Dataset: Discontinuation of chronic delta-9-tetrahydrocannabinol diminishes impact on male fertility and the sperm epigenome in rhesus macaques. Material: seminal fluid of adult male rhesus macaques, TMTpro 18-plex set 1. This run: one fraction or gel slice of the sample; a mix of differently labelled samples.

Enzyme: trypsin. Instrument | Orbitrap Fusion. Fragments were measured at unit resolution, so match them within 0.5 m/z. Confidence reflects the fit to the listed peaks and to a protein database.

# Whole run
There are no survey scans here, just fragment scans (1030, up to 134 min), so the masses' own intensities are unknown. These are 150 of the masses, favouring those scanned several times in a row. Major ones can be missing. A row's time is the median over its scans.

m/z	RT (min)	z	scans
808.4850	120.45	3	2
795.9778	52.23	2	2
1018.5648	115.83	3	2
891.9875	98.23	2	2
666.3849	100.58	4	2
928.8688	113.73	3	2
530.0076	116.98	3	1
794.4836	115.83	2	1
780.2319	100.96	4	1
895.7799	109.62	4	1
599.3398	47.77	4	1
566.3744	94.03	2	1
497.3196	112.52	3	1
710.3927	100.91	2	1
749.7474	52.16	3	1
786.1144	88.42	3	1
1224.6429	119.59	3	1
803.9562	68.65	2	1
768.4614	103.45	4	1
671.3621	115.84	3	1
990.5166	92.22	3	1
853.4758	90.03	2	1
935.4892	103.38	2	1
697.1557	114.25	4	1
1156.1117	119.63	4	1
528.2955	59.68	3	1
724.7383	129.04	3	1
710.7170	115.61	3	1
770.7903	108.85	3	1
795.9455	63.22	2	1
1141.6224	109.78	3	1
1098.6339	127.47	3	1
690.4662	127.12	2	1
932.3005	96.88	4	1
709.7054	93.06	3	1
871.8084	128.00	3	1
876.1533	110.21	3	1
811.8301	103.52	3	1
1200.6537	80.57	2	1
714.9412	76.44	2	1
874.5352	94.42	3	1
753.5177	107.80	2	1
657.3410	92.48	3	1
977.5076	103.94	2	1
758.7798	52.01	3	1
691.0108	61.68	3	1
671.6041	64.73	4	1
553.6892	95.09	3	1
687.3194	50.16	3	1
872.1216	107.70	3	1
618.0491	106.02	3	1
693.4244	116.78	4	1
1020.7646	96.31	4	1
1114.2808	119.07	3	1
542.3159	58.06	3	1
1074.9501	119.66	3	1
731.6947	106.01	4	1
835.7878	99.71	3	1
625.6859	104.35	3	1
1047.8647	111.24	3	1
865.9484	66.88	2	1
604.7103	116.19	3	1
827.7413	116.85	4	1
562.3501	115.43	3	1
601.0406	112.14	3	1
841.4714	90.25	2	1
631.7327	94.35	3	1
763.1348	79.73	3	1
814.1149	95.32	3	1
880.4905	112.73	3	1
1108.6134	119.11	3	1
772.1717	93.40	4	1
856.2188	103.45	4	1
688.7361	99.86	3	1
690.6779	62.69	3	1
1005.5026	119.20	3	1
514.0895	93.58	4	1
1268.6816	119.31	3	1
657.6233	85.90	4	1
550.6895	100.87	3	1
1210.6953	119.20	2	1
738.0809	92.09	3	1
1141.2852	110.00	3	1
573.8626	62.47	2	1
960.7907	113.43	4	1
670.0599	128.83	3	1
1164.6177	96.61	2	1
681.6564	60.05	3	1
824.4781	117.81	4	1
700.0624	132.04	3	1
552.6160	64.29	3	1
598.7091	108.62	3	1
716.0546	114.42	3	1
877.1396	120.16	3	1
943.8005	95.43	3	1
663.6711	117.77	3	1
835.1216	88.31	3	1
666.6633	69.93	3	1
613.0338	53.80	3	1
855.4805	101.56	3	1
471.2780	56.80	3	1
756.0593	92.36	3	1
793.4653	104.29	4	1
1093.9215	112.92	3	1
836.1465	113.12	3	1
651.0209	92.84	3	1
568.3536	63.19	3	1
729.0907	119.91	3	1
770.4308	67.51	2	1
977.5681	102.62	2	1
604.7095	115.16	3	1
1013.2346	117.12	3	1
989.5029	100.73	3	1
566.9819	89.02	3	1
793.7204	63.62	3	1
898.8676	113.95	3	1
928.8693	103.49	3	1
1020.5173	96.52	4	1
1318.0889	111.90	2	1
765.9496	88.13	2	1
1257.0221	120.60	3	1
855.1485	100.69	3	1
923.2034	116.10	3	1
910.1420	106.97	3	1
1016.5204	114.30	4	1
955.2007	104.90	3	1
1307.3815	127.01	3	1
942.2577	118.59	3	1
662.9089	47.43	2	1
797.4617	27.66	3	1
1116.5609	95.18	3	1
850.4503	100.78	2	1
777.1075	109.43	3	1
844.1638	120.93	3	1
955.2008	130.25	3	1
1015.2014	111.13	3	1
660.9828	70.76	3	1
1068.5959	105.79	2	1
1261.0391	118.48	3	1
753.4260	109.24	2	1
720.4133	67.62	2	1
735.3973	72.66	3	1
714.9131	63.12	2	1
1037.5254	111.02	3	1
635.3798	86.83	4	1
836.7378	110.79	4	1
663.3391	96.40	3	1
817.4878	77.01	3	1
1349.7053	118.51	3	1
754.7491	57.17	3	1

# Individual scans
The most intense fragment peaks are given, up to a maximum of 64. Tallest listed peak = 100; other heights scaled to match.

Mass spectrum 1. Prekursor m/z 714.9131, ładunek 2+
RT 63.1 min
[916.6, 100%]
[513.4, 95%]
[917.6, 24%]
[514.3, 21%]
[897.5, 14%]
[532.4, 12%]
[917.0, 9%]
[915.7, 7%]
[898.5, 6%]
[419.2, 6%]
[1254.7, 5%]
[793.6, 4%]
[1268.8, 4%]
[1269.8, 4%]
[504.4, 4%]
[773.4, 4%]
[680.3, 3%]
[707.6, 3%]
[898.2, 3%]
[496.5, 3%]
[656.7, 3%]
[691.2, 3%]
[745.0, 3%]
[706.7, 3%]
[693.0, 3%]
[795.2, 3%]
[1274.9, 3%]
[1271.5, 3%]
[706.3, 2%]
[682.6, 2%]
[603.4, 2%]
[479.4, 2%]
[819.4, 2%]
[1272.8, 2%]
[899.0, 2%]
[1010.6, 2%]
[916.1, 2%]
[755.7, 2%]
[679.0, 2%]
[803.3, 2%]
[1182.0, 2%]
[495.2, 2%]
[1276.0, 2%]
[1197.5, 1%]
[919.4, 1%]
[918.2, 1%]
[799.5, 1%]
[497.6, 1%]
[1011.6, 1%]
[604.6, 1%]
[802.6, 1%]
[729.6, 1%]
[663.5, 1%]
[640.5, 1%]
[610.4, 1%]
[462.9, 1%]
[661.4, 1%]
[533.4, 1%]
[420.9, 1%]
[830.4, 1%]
Fragment ions: 419.2 b1, 496.5 y4-NH3, 497.6 y4-NH3 isotope, 504.4 a2, 513.4 y4, 532.4 b2, 533.4 b2 isotope, 682.6 b4-H2O, 897.5 y8, 916.6 b6, 1010.6 y9, 1011.6 y9 isotope, 1254.7 b9
First choice: [TMTpro]-NLPATDPLQR 95%
Source protein: Extracellular matrix protein 1 (ECM1, A0A5K1UPK1)

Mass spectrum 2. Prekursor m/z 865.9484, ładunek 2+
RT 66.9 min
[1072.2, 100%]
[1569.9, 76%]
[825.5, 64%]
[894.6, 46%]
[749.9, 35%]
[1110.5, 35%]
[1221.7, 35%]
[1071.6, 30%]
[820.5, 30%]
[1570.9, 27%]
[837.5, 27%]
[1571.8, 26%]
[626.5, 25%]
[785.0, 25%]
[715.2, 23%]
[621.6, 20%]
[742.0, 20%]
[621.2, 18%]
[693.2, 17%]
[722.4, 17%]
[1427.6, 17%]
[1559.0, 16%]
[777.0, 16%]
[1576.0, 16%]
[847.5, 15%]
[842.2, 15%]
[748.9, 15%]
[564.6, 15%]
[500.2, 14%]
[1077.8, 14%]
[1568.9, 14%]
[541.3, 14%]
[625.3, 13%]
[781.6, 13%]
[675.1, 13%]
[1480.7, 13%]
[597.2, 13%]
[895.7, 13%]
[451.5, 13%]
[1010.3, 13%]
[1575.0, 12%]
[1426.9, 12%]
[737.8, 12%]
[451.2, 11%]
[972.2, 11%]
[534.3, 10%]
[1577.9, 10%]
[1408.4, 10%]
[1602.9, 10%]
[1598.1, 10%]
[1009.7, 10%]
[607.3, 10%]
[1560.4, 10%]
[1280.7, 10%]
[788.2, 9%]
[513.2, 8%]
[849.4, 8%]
Fragment ions: 451.5 y1, 564.6 y2, 597.2 a2, 607.3 b2-H2O, 621.6 y3, 625.3 b2, 722.4 b3, 781.6 y4, 837.5 b4, 894.6 y5, 895.7 y5 isotope, 1009.7 y6, 1110.5 b6, 1280.7 b8
First choice: [TMTpro]-C[Carbamidomethyl]C[Carbamidomethyl]PDIC[Carbamidomethyl]GIK[TMTpro] 99%
Source protein: WAP four-disulfide core domain protein 5 (SLPI, A0A5F7ZQ54)

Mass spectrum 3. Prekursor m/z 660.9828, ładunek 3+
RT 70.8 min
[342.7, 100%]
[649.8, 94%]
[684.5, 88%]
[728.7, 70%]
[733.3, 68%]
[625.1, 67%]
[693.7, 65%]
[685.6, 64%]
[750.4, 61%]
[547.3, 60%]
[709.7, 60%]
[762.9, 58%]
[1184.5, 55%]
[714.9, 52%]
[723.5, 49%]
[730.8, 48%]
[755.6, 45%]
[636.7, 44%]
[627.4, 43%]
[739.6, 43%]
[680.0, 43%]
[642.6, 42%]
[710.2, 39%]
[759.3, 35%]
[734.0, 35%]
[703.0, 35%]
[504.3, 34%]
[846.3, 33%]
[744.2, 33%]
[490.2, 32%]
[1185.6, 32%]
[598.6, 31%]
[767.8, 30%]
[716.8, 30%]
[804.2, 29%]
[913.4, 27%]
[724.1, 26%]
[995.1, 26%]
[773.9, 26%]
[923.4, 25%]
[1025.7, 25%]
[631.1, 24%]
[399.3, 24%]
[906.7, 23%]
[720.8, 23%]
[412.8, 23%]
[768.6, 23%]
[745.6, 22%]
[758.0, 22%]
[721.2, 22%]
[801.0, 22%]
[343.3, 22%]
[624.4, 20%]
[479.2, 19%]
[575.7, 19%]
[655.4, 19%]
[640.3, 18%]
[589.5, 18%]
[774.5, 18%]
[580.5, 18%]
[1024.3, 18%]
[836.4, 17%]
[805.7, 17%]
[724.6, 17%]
Fragment ions: 342.7 b3^2, 399.3 b4^2, 479.2 y11^3 or b5^2, 547.3 b2, 631.1 b8^2, 655.4 p-H2O^3, 684.5 b3, 721.2 y5, 836.4 y6, 846.3 b11^2, 923.4 y7, 1024.3 y8, 1184.5 y9, 1185.6 y9 isotope
First choice: [TMTpro]-IEHIC[Carbamidomethyl]TSDNWMDR 98%
Source protein: Epididymal protein 3B (EDDM3B, F7G6N7)

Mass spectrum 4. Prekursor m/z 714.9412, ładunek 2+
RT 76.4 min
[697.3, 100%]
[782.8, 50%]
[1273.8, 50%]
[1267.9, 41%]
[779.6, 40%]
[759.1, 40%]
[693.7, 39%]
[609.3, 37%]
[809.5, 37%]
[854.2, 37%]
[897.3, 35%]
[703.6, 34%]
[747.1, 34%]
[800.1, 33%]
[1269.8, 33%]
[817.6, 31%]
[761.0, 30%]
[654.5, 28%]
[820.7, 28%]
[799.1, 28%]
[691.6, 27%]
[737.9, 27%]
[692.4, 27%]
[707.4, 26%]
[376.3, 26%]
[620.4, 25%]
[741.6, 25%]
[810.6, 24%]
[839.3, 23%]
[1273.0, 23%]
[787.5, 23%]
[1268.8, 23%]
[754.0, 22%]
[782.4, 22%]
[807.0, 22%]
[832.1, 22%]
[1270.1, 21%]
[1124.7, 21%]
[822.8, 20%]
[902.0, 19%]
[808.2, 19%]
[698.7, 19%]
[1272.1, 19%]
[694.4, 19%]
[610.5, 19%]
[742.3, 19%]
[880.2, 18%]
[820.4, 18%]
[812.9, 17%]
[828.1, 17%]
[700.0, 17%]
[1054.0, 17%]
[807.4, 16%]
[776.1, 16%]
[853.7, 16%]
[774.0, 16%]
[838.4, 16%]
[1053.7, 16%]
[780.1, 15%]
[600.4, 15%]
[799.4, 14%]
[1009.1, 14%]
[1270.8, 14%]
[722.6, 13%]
Fragment ions: 376.3 b1, 609.3 y3, 610.5 y3 isotope, 620.4 b3, 707.4 b4, 809.5 y5, 810.6 y5 isotope, 820.4 b5, 1053.7 y7
First choice: [TMTpro]-AMLSLGTK[TMTpro] 35% or another sequence or form 65%
Source protein: Alpha-1-antitrypsin (SERPINA1, F6U0C8), if the peptide is right

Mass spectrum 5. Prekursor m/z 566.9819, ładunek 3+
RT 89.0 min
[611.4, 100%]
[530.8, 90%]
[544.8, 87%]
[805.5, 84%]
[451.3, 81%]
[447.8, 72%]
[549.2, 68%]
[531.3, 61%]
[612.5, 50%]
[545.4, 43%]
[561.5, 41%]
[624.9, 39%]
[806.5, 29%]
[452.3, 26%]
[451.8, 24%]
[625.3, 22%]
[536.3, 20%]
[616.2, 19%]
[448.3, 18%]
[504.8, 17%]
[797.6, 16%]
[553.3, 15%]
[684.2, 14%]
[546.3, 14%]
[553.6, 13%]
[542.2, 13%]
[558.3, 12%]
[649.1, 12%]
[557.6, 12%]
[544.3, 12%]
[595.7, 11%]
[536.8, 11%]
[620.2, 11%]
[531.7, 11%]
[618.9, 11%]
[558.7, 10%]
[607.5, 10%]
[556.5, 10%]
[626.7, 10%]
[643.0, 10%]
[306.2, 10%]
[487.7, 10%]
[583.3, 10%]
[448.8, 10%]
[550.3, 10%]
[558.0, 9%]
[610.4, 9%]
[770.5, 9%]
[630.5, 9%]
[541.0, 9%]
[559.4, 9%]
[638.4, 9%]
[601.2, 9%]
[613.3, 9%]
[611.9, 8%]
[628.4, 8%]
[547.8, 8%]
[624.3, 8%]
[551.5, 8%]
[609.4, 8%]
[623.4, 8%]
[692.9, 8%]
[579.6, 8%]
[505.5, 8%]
Fragment ions: 447.8 y4^2, 451.3 y1, 451.8 b5^2, 504.8 y5^2, 531.3 b2, 544.8 b6^2, 611.4 y2, 624.9 b7^2, 797.6 y3, 805.5 b4, 806.5 b4 isotope
First choice: [TMTpro]-LLC[Carbamidomethyl]NPWC[Carbamidomethyl]K[TMTpro] 99%
Source protein: Protein-glutamine gamma-glutamyltransferase 4 (TGM4, A0A5F8AHV0)

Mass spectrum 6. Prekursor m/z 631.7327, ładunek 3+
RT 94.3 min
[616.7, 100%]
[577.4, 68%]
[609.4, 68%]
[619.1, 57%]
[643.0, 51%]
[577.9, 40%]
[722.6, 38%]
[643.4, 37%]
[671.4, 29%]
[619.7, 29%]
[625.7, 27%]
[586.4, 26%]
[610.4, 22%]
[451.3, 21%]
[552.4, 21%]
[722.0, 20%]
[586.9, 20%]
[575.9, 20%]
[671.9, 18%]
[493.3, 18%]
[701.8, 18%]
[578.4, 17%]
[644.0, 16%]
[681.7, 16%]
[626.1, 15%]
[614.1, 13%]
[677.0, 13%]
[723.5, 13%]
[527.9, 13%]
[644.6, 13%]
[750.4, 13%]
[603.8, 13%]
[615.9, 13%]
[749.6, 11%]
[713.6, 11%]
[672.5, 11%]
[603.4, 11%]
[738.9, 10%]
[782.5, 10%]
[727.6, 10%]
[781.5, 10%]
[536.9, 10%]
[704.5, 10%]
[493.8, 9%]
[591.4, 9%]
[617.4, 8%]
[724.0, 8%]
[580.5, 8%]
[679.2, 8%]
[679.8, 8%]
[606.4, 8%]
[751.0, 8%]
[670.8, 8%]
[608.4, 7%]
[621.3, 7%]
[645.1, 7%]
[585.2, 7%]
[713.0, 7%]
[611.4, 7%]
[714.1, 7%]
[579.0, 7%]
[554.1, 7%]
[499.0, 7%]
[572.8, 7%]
Fragment ions: 451.3 y1, 493.3 b6^2, 536.9 b7^2, 552.4 y2, 586.4 b8^2, 609.4 y3, 610.4 y3 isotope, 616.7 a3 or y9-H2O^2, 643.0 b9^2, 671.4 b10^2, 722.0 b11^2, 722.6 y4, 723.5 y4 isotope, 781.5 b4
First choice: [TMTpro]-LIIHGFSVLGTK[TMTpro] 99%
Source protein: Phospholipase A1 member A (PLA1A, F6REC7)

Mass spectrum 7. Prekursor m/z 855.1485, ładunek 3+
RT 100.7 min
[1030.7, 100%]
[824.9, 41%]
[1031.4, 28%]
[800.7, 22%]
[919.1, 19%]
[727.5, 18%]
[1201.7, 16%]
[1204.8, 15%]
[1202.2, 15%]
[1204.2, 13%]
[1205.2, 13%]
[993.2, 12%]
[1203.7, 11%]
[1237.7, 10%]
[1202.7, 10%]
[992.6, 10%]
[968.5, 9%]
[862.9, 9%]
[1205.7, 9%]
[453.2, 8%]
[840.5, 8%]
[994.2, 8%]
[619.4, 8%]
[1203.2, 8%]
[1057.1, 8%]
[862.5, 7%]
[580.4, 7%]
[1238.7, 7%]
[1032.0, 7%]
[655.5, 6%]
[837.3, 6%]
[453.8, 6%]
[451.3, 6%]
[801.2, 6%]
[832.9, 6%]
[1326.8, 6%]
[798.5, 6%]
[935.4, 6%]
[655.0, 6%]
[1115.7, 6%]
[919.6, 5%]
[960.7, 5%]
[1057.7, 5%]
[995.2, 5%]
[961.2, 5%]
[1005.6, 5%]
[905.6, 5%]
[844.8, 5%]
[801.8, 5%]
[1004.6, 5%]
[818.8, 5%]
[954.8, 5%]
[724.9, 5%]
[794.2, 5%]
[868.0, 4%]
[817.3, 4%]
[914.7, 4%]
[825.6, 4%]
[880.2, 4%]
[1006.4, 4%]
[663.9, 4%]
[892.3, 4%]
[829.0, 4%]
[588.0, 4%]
Fragment ions: 451.3 y1, 580.4 y2, 619.4 b9^2, 663.9 y8^2, 724.9 b11^2, 727.5 y3, 798.5 b12^2, 840.5 y4, 862.9 b13^2, 919.1 b14^2, 968.5 y5, 992.6 b15^2, 1057.1 b16^2, 1115.7 y6, 1237.7 b9, 1238.7 b9 isotope, 1326.8 y8
First choice: [TMTpro]-YVRPGGGFVPNFQLFEK[TMTpro] 90%
Source protein: Glutathione peroxidase (GPX5, F6Q074)

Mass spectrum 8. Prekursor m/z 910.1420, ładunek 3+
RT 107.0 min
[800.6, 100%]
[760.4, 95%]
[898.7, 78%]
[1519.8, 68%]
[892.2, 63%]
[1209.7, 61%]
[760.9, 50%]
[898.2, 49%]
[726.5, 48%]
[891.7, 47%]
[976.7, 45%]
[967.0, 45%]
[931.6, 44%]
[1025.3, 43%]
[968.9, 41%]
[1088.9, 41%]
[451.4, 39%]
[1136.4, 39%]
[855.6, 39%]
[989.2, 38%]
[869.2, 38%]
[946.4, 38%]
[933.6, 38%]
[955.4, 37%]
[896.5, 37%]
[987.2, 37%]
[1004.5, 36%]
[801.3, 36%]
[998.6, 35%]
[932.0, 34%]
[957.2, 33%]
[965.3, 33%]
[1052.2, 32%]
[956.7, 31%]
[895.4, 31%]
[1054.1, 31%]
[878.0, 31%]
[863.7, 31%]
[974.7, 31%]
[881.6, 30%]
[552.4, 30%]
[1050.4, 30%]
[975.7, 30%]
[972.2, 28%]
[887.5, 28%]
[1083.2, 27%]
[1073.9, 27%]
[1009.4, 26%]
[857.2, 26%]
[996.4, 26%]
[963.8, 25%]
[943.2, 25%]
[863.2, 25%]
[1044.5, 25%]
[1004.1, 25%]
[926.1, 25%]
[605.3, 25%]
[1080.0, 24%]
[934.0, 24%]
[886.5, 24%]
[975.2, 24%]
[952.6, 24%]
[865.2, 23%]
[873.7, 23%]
Fragment ions: 451.4 y1, 552.4 y2, 605.3 y8^2, 726.5 y4, 760.4 b10^2, 855.6 y5, 896.5 b5, 1080.0 b16-H2O^2, 1209.7 y8, 1519.8 b10
First choice: [TMTpro]-YLTLTFTC[Carbamidomethyl]NTPWAESSTK[TMTpro] 90%
Source protein: Dipeptidase 3 (DPEP3, F7G4B9)

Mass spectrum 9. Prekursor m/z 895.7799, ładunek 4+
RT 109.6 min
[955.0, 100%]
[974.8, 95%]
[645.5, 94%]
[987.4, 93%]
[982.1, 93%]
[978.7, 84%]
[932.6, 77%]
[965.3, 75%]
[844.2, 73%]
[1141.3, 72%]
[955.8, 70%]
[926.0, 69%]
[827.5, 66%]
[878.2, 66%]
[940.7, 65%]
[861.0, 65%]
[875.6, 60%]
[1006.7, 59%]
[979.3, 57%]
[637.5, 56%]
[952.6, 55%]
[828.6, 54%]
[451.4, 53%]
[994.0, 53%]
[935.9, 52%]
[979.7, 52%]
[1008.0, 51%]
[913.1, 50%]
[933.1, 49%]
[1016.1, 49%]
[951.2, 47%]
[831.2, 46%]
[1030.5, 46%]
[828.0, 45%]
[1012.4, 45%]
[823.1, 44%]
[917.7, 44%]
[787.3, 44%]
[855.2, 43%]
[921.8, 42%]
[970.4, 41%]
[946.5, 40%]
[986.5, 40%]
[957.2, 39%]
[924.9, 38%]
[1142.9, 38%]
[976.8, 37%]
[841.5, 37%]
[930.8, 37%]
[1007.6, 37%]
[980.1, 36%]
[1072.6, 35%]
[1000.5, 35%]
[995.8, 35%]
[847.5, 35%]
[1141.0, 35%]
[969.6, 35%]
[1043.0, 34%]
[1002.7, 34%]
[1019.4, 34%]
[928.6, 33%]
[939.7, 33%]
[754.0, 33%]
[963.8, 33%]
Fragment ions: 451.4 y1, 645.5 y3, 754.0 b11^2, 827.5 b12^2, 1072.6 b16^2
First choice: [TMTpro]-IQIQNQIHGAVFPFVFYPVK[TMTpro]PPK[TMTpro] 99%
Source protein: Vacuolar protein sorting 13 homolog A (VPS13A, A0A5F7ZZN0)

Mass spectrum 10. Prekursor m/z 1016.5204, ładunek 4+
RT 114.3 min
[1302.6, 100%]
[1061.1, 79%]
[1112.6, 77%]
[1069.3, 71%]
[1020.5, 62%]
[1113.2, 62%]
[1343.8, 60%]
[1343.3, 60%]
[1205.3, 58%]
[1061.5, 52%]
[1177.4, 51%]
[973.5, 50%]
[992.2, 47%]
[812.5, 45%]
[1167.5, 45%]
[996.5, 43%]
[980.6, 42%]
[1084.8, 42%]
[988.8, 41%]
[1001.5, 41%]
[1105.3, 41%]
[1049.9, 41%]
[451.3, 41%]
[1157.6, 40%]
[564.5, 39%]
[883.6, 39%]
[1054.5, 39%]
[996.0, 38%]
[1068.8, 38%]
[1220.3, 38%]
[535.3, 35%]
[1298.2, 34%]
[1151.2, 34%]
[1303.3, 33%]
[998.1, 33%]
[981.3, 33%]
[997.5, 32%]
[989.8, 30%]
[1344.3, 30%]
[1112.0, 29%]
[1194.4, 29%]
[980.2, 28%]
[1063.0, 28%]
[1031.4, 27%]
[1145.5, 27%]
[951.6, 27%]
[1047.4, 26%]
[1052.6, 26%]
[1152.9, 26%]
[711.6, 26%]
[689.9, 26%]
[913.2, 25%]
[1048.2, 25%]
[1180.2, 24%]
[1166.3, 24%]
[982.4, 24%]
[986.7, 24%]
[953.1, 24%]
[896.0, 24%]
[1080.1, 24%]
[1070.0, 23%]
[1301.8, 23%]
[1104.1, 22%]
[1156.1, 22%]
Fragment ions: 451.3 y1, 535.3 b2, 564.5 y2, 689.9 y9^2, 711.6 y3, 812.5 y4, 883.6 y5, 973.5 b6, 988.8 b15^2, 1052.6 b7-H2O, 1068.8 y25^3, 1084.8 b26^3, 1167.5 b28^3 or b8
First choice: [TMTpro]-DDNPNLPPLVRPEVDVMC[Carbamidomethyl]TAFHDNEATFLK[TMTpro] 90%
Source protein: Albumin (ALB, Q28522)

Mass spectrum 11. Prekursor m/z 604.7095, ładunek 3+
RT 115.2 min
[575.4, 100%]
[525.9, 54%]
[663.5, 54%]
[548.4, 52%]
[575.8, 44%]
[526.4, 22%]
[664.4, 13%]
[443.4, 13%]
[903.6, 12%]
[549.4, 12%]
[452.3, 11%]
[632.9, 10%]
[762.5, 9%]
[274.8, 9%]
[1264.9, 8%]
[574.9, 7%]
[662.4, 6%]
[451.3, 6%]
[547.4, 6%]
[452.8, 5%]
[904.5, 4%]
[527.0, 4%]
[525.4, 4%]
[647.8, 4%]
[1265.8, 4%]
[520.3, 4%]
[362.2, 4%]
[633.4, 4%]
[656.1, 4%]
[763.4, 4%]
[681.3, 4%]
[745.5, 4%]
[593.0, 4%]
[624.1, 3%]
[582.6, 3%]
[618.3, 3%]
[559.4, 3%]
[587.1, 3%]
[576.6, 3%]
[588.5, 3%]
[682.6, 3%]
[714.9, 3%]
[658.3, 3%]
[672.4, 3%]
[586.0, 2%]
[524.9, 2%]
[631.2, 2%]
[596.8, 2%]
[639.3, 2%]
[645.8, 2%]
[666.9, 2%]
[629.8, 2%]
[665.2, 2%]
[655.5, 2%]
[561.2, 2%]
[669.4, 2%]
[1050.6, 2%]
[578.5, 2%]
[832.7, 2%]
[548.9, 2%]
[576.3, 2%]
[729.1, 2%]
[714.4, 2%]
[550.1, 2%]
Fragment ions: 274.8 y2^2, 443.4 b6-H2O^2, 451.3 y1, 452.3 b6^2, 525.9 b7^2, 548.4 y2, 575.4 b8^2, 632.9 b9^2, 663.5 y3, 664.4 y3 isotope, 672.4 b10-H2O^2, 745.5 b4, 762.5 y4, 763.4 y4 isotope, 832.7 b5, 903.6 b6, 904.5 b6 isotope, 1264.9 b9, 1265.8 b9 isotope
First choice: [TMTpro]-ITLLSAFVDPK[TMTpro] 99%
Source protein: Serpin family A member 3 (SERPINA3, F6SL92)

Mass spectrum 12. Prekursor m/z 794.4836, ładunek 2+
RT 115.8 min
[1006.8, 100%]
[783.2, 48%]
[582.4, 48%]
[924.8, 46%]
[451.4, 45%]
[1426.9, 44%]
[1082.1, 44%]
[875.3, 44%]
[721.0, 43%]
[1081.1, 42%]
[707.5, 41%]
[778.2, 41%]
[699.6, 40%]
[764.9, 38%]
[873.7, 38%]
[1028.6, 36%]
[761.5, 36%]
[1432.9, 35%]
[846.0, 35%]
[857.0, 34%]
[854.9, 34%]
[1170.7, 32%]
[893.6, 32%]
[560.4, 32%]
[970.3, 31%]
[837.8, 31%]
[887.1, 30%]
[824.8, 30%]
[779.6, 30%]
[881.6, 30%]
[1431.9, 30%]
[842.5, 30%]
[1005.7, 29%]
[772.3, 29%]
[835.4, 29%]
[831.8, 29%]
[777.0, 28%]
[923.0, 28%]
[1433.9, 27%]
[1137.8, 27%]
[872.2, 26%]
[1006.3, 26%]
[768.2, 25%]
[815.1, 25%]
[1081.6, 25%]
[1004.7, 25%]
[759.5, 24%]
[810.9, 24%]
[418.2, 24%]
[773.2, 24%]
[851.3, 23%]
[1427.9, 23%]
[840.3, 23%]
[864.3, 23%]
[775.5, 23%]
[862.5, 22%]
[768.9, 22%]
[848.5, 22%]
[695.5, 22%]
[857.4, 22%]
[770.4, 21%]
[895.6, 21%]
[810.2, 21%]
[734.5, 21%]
Fragment ions: 418.2 b1, 451.4 y1, 560.4 b3, 582.4 y2, 695.5 y3, 707.5 b4, 881.6 y4, 893.6 b5, 1028.6 y5, 1081.6 y6-H2O, 1137.8 b7, 1170.7 y7
First choice: [TMTpro]-LAAFWLMK[TMTpro] 98%
Source protein: Regulator of microtubule dynamics protein 1 (FAM82B, H9EX12)

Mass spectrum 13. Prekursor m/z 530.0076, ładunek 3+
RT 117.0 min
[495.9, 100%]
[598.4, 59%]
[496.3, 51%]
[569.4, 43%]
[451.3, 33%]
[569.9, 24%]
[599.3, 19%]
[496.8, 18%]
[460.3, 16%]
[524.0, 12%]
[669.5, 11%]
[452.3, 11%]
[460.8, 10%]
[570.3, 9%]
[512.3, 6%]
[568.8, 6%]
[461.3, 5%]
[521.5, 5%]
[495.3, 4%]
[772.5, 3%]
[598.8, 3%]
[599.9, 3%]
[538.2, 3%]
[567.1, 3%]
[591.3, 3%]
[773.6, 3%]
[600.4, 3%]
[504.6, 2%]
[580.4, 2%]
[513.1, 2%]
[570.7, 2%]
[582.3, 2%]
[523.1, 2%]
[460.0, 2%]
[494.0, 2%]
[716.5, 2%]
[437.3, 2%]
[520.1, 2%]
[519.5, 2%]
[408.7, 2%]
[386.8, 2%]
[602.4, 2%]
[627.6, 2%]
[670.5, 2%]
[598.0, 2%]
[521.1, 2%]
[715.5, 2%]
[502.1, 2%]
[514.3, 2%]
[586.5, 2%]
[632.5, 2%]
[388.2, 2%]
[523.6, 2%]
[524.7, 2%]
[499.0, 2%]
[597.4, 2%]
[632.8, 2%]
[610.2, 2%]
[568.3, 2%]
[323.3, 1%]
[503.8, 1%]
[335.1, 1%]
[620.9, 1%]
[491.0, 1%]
Fragment ions: 408.7 y4^2, 437.3 y5^2, 451.3 y1, 452.3 y1 isotope, 460.3 b6^2, 494.0 y6^2, 495.9 b7^2, 524.0 p-H2O^3, 569.4 b8^2, 580.4 y2-H2O, 598.4 y2, 669.5 y3, 670.5 y3 isotope, 772.5 b5
First choice: [TMTpro]-IAILGFAFK[TMTpro] 99%
Source protein: UDP-glucose 6-dehydrogenase (UGDH, A0A1D5Q620)

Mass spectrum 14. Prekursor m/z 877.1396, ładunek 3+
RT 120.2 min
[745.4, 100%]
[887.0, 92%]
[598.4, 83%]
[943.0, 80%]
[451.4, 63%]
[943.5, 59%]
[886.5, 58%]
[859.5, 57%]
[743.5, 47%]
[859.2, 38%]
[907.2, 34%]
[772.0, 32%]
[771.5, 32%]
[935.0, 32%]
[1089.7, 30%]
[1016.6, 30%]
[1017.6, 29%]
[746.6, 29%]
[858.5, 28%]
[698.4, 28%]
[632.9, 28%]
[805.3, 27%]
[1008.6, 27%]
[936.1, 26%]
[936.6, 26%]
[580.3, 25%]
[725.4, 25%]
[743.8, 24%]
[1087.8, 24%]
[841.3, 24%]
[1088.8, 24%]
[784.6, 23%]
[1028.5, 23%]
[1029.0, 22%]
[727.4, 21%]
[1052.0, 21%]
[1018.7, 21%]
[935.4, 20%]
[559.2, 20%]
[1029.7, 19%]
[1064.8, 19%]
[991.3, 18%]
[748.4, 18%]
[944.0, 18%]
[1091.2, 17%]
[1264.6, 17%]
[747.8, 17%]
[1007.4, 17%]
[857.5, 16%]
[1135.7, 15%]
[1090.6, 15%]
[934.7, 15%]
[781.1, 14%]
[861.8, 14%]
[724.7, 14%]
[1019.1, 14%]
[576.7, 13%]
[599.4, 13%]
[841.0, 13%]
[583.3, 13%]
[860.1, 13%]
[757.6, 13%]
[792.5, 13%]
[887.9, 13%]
Fragment ions: 451.4 y1, 580.3 y2-H2O, 583.3 b8^2, 598.4 y2, 599.4 y2 isotope, 632.9 b9^2, 698.4 b10^2, 727.4 y3-H2O, 745.4 y3, 746.6 y3 isotope, 858.5 y4, 886.5 b13^2, 943.0 b14^2, 1016.6 b15^2, 1135.7 y6, 1264.6 b9
First choice: [TMTpro]-NLDSNAVM[Oxidation]VMVNYIFFK[TMTpro] 90%
Source protein: Serpin family A member 5 (SERPINA5, A0A5F8AF89)

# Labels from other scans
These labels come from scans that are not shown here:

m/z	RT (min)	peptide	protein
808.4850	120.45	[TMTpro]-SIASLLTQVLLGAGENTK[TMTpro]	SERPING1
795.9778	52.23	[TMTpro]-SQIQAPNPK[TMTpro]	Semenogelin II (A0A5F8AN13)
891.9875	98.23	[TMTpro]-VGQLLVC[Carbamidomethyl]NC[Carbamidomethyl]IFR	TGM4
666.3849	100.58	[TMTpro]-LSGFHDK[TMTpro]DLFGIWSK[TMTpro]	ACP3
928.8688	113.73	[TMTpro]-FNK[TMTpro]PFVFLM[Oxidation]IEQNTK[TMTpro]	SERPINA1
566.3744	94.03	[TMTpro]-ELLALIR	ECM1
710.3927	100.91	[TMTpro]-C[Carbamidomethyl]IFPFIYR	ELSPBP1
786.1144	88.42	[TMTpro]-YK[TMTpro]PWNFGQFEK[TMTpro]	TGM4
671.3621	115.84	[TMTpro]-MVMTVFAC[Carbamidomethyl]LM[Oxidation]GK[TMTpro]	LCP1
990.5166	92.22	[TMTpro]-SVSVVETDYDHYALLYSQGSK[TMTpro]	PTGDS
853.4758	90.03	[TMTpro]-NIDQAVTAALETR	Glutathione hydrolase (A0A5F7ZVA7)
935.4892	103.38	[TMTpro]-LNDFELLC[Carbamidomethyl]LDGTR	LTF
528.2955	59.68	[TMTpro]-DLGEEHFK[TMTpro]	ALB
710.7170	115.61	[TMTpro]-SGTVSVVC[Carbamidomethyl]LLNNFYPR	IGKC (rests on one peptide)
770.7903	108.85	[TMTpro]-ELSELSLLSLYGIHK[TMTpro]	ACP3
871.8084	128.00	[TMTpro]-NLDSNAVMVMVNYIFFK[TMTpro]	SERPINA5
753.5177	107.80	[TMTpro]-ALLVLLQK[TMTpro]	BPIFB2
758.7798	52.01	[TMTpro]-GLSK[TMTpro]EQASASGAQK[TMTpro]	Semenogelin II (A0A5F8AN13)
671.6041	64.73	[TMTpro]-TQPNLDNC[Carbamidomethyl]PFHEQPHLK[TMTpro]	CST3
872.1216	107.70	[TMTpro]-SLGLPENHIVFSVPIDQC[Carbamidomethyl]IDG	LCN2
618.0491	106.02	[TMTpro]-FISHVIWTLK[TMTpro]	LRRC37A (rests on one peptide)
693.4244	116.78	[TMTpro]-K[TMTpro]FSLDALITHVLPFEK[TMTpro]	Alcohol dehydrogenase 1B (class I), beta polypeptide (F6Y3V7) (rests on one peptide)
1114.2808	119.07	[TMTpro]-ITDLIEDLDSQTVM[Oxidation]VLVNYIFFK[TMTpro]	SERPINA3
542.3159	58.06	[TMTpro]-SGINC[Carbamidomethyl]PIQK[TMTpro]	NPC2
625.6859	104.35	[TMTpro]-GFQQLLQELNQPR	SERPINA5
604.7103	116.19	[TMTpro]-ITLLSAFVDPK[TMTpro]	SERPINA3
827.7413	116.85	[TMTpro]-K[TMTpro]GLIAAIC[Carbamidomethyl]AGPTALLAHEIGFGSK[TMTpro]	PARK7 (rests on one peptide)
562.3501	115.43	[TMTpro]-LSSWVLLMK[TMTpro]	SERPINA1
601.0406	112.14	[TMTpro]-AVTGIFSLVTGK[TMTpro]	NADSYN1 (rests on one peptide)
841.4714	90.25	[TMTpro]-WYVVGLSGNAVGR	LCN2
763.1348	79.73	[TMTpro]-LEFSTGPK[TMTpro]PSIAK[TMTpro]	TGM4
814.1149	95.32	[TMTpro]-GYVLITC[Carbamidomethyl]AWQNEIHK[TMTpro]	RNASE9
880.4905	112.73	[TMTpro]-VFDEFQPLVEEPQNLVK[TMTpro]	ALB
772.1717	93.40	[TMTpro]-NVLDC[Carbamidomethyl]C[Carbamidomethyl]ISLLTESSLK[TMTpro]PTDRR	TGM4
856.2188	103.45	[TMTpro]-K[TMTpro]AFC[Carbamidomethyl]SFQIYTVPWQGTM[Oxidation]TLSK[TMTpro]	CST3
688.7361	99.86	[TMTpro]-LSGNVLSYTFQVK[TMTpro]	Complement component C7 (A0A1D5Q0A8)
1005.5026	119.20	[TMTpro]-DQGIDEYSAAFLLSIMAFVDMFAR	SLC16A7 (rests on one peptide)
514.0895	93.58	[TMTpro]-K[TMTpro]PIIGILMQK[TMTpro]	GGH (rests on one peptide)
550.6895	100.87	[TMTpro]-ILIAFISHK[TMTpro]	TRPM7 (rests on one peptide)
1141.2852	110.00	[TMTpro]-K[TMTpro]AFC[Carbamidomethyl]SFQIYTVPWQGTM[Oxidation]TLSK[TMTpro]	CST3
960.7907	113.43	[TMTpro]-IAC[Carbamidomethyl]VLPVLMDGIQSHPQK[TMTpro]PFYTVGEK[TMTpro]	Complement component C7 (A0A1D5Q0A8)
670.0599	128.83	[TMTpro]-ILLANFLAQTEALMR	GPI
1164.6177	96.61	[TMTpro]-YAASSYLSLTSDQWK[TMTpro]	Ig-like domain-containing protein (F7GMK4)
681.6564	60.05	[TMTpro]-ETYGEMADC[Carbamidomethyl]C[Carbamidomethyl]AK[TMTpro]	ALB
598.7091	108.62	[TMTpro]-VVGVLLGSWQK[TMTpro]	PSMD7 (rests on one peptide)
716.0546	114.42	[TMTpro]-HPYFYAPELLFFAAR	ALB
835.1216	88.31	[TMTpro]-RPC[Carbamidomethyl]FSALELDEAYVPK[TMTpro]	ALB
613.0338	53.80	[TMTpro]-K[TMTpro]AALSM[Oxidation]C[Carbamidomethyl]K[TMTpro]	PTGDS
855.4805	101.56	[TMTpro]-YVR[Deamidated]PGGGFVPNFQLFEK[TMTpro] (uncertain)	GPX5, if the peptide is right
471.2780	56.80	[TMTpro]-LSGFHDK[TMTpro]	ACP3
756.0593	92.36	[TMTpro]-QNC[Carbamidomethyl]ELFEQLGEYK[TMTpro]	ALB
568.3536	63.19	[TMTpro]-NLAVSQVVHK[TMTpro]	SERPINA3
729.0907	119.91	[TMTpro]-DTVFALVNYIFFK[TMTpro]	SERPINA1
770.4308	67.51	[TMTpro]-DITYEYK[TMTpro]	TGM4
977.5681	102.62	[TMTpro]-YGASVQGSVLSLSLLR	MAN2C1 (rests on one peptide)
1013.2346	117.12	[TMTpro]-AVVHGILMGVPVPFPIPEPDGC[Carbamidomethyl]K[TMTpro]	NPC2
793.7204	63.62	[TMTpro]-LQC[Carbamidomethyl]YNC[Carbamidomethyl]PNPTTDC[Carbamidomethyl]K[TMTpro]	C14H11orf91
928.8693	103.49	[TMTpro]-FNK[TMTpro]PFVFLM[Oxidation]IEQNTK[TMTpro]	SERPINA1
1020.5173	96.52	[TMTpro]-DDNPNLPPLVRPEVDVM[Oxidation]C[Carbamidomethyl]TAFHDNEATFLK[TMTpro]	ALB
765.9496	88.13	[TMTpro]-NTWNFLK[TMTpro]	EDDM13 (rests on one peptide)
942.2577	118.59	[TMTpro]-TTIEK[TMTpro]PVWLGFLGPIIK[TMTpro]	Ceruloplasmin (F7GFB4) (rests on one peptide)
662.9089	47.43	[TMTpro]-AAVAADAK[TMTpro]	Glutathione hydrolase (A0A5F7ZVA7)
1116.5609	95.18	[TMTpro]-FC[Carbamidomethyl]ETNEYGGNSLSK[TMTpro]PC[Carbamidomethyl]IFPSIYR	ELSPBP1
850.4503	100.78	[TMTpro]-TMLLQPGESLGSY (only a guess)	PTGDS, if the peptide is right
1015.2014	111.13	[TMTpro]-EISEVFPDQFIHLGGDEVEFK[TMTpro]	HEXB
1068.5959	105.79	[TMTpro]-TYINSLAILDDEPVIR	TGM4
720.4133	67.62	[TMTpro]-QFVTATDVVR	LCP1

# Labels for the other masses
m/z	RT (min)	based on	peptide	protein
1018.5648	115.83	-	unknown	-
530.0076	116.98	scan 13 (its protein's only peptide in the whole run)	[TMTpro]-IAILGFAFK[TMTpro]	UGDH (rests on one peptide)
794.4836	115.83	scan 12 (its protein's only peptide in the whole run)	[TMTpro]-LAAFWLMK[TMTpro]	FAM82B (rests on one peptide)
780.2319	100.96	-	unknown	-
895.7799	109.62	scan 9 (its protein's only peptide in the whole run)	[TMTpro]-IQIQNQIHGAVFPFVFYPVK[TMTpro]PPK[TMTpro]	VPS13A (rests on one peptide)
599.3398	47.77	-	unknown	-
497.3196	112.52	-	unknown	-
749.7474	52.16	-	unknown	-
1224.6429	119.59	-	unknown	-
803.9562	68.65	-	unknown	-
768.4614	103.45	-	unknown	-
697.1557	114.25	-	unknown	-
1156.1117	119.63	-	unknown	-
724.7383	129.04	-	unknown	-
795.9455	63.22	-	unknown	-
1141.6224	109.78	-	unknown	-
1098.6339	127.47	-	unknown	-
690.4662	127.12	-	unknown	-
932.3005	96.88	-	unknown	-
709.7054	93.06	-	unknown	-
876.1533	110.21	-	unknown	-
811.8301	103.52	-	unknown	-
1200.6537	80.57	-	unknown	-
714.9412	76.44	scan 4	[TMTpro]-AMLSLGTK[TMTpro] (only a guess)	SERPINA1, if the peptide is right
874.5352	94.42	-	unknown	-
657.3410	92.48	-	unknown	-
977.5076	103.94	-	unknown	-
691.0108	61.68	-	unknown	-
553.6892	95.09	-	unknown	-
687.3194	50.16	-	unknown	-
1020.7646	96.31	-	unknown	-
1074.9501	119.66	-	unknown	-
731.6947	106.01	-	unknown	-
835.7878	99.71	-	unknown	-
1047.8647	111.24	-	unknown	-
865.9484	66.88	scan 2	[TMTpro]-C[Carbamidomethyl]C[Carbamidomethyl]PDIC[Carbamidomethyl]GIK[TMTpro]	SLPI
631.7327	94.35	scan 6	[TMTpro]-LIIHGFSVLGTK[TMTpro]	PLA1A
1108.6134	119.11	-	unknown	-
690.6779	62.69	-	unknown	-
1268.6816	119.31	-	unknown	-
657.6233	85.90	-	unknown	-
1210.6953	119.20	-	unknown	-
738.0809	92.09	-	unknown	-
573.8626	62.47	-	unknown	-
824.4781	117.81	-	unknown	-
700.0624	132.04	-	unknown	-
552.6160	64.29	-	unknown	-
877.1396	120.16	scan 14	[TMTpro]-NLDSNAVM[Oxidation]VMVNYIFFK[TMTpro]	SERPINA5
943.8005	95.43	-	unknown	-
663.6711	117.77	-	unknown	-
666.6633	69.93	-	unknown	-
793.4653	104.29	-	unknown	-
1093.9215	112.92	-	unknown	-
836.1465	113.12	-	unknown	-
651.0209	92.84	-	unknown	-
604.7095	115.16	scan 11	[TMTpro]-ITLLSAFVDPK[TMTpro]	SERPINA3
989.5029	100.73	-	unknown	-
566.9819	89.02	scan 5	[TMTpro]-LLC[Carbamidomethyl]NPWC[Carbamidomethyl]K[TMTpro]	TGM4
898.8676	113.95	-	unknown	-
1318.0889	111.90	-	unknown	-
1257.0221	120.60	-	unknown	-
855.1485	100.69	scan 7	[TMTpro]-YVRPGGGFVPNFQLFEK[TMTpro]	GPX5
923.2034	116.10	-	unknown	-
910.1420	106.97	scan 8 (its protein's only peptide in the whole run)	[TMTpro]-YLTLTFTC[Carbamidomethyl]NTPWAESSTK[TMTpro]	DPEP3 (rests on one peptide)
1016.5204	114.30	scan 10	[TMTpro]-DDNPNLPPLVRPEVDVMC[Carbamidomethyl]TAFHDNEATFLK[TMTpro]	ALB
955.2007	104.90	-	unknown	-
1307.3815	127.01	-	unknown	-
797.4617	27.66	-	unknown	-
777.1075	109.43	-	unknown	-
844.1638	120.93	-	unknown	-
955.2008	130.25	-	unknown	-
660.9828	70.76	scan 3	[TMTpro]-IEHIC[Carbamidomethyl]TSDNWMDR	EDDM3B
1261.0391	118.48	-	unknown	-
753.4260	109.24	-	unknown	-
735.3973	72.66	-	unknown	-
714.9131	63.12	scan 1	[TMTpro]-NLPATDPLQR	ECM1
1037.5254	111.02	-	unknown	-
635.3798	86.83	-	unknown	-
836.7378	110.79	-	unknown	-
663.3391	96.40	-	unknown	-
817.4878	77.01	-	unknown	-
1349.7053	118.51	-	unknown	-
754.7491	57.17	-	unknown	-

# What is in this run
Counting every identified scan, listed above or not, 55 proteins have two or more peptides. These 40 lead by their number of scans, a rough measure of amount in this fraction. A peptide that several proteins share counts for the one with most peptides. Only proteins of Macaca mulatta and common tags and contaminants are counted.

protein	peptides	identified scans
Protein-glutamine gamma-glutamyltransferase 4 (TGM4, A0A5F8AHV0)	38	101
Albumin (ALB, Q28522)	36	48
Cystatin-C (CST3, O19092)	6	36
Serpin family A member 5 (SERPINA5, A0A5F8AF89)	13	31
Semenogelin II (A0A5F8AN13)	19	22
Alpha-1-antitrypsin (SERPINA1, F6U0C8)	8	21
acid phosphatase (ACP3, F7FVP6)	14	18
NPC intracellular cholesterol transporter 2 (NPC2, I0FNJ1)	9	16
Plasma protease C1 inhibitor (SERPING1, F7F4G6)	8	16
Serpin family A member 3 (SERPINA3, F6SL92)	10	15
Prostate-specific antigen (KLK3, P33619)	8	15
Carboxylic ester hydrolase (CES5A, F7AIM4)	8	15
Lipocalin 2 (LCN2, H9H4D4)	12	13
Lactotransferrin (LTF, F7BYZ5)	11	12
Glutathione hydrolase (LOC700936, A0A5F7ZVA7)	9	12
Prostaglandin-H2 D-isomerase (PTGDS, F7EEW0)	6	10
Extracellular matrix protein 1 (ECM1, A0A5K1UPK1)	8	8
Lysozyme C (LYZ, P30201)	5	8
Ig-like domain-containing protein (F7HL06)	5	7
Glutathione peroxidase (GPX5, F6Q074)	5	7
Semenogelin-2 (SEMG2, Q95196)	6	6
Beta-hexosaminidase (HEXB, A0A5F7ZGX4)	6	6
WAP four-disulfide core domain protein 5 (SLPI, A0A5F7ZQ54)	5	6
Epididymal sperm-binding protein 1 (ELSPBP1, D1YSI4)	3	6
Clusterin (CLU, A0A5F7ZJ02)	5	5
Phosphoglycerate kinase (PGK2, F7H0D2)	5	5
Glucose-6-phosphate isomerase (GPI, A0A1D5Q5F5)	2	5
CD177 molecule (CD177, F7H098)	4	4
Epididymal protein 3B (EDDM3B, F7G6N7)	4	4
Lymphocyte cytosolic protein 1 (LCP1, F7HQU5)	3	4
Lactoperoxidase (EGK_08576, G7NHR9)	3	3
Hemopexin (EGK_06541, G7NE15)	3	3
FAM3 metabolism regulating signaling molecule D (FAM3D, A0A5F7ZB60)	3	3
Phosphatidylethanolamine binding protein 4 (PEBP4, F6S0N0)	3	3
Complement C3 (C3, H9EXI6)	2	3
Carboxypeptidase (CPVL, F6WTX1)	2	3
Beta-microseminoprotein (MSMB, P25142)	2	2
Inactive ribonuclease-like protein 9 (RNASE9, Q7YRH3)	2	2
Cysteine-rich secretory protein 1 (CRISP1, Q9XSD3)	2	2
Angiotensin-converting enzyme (ACE, A0A1D5R9B8)	2	2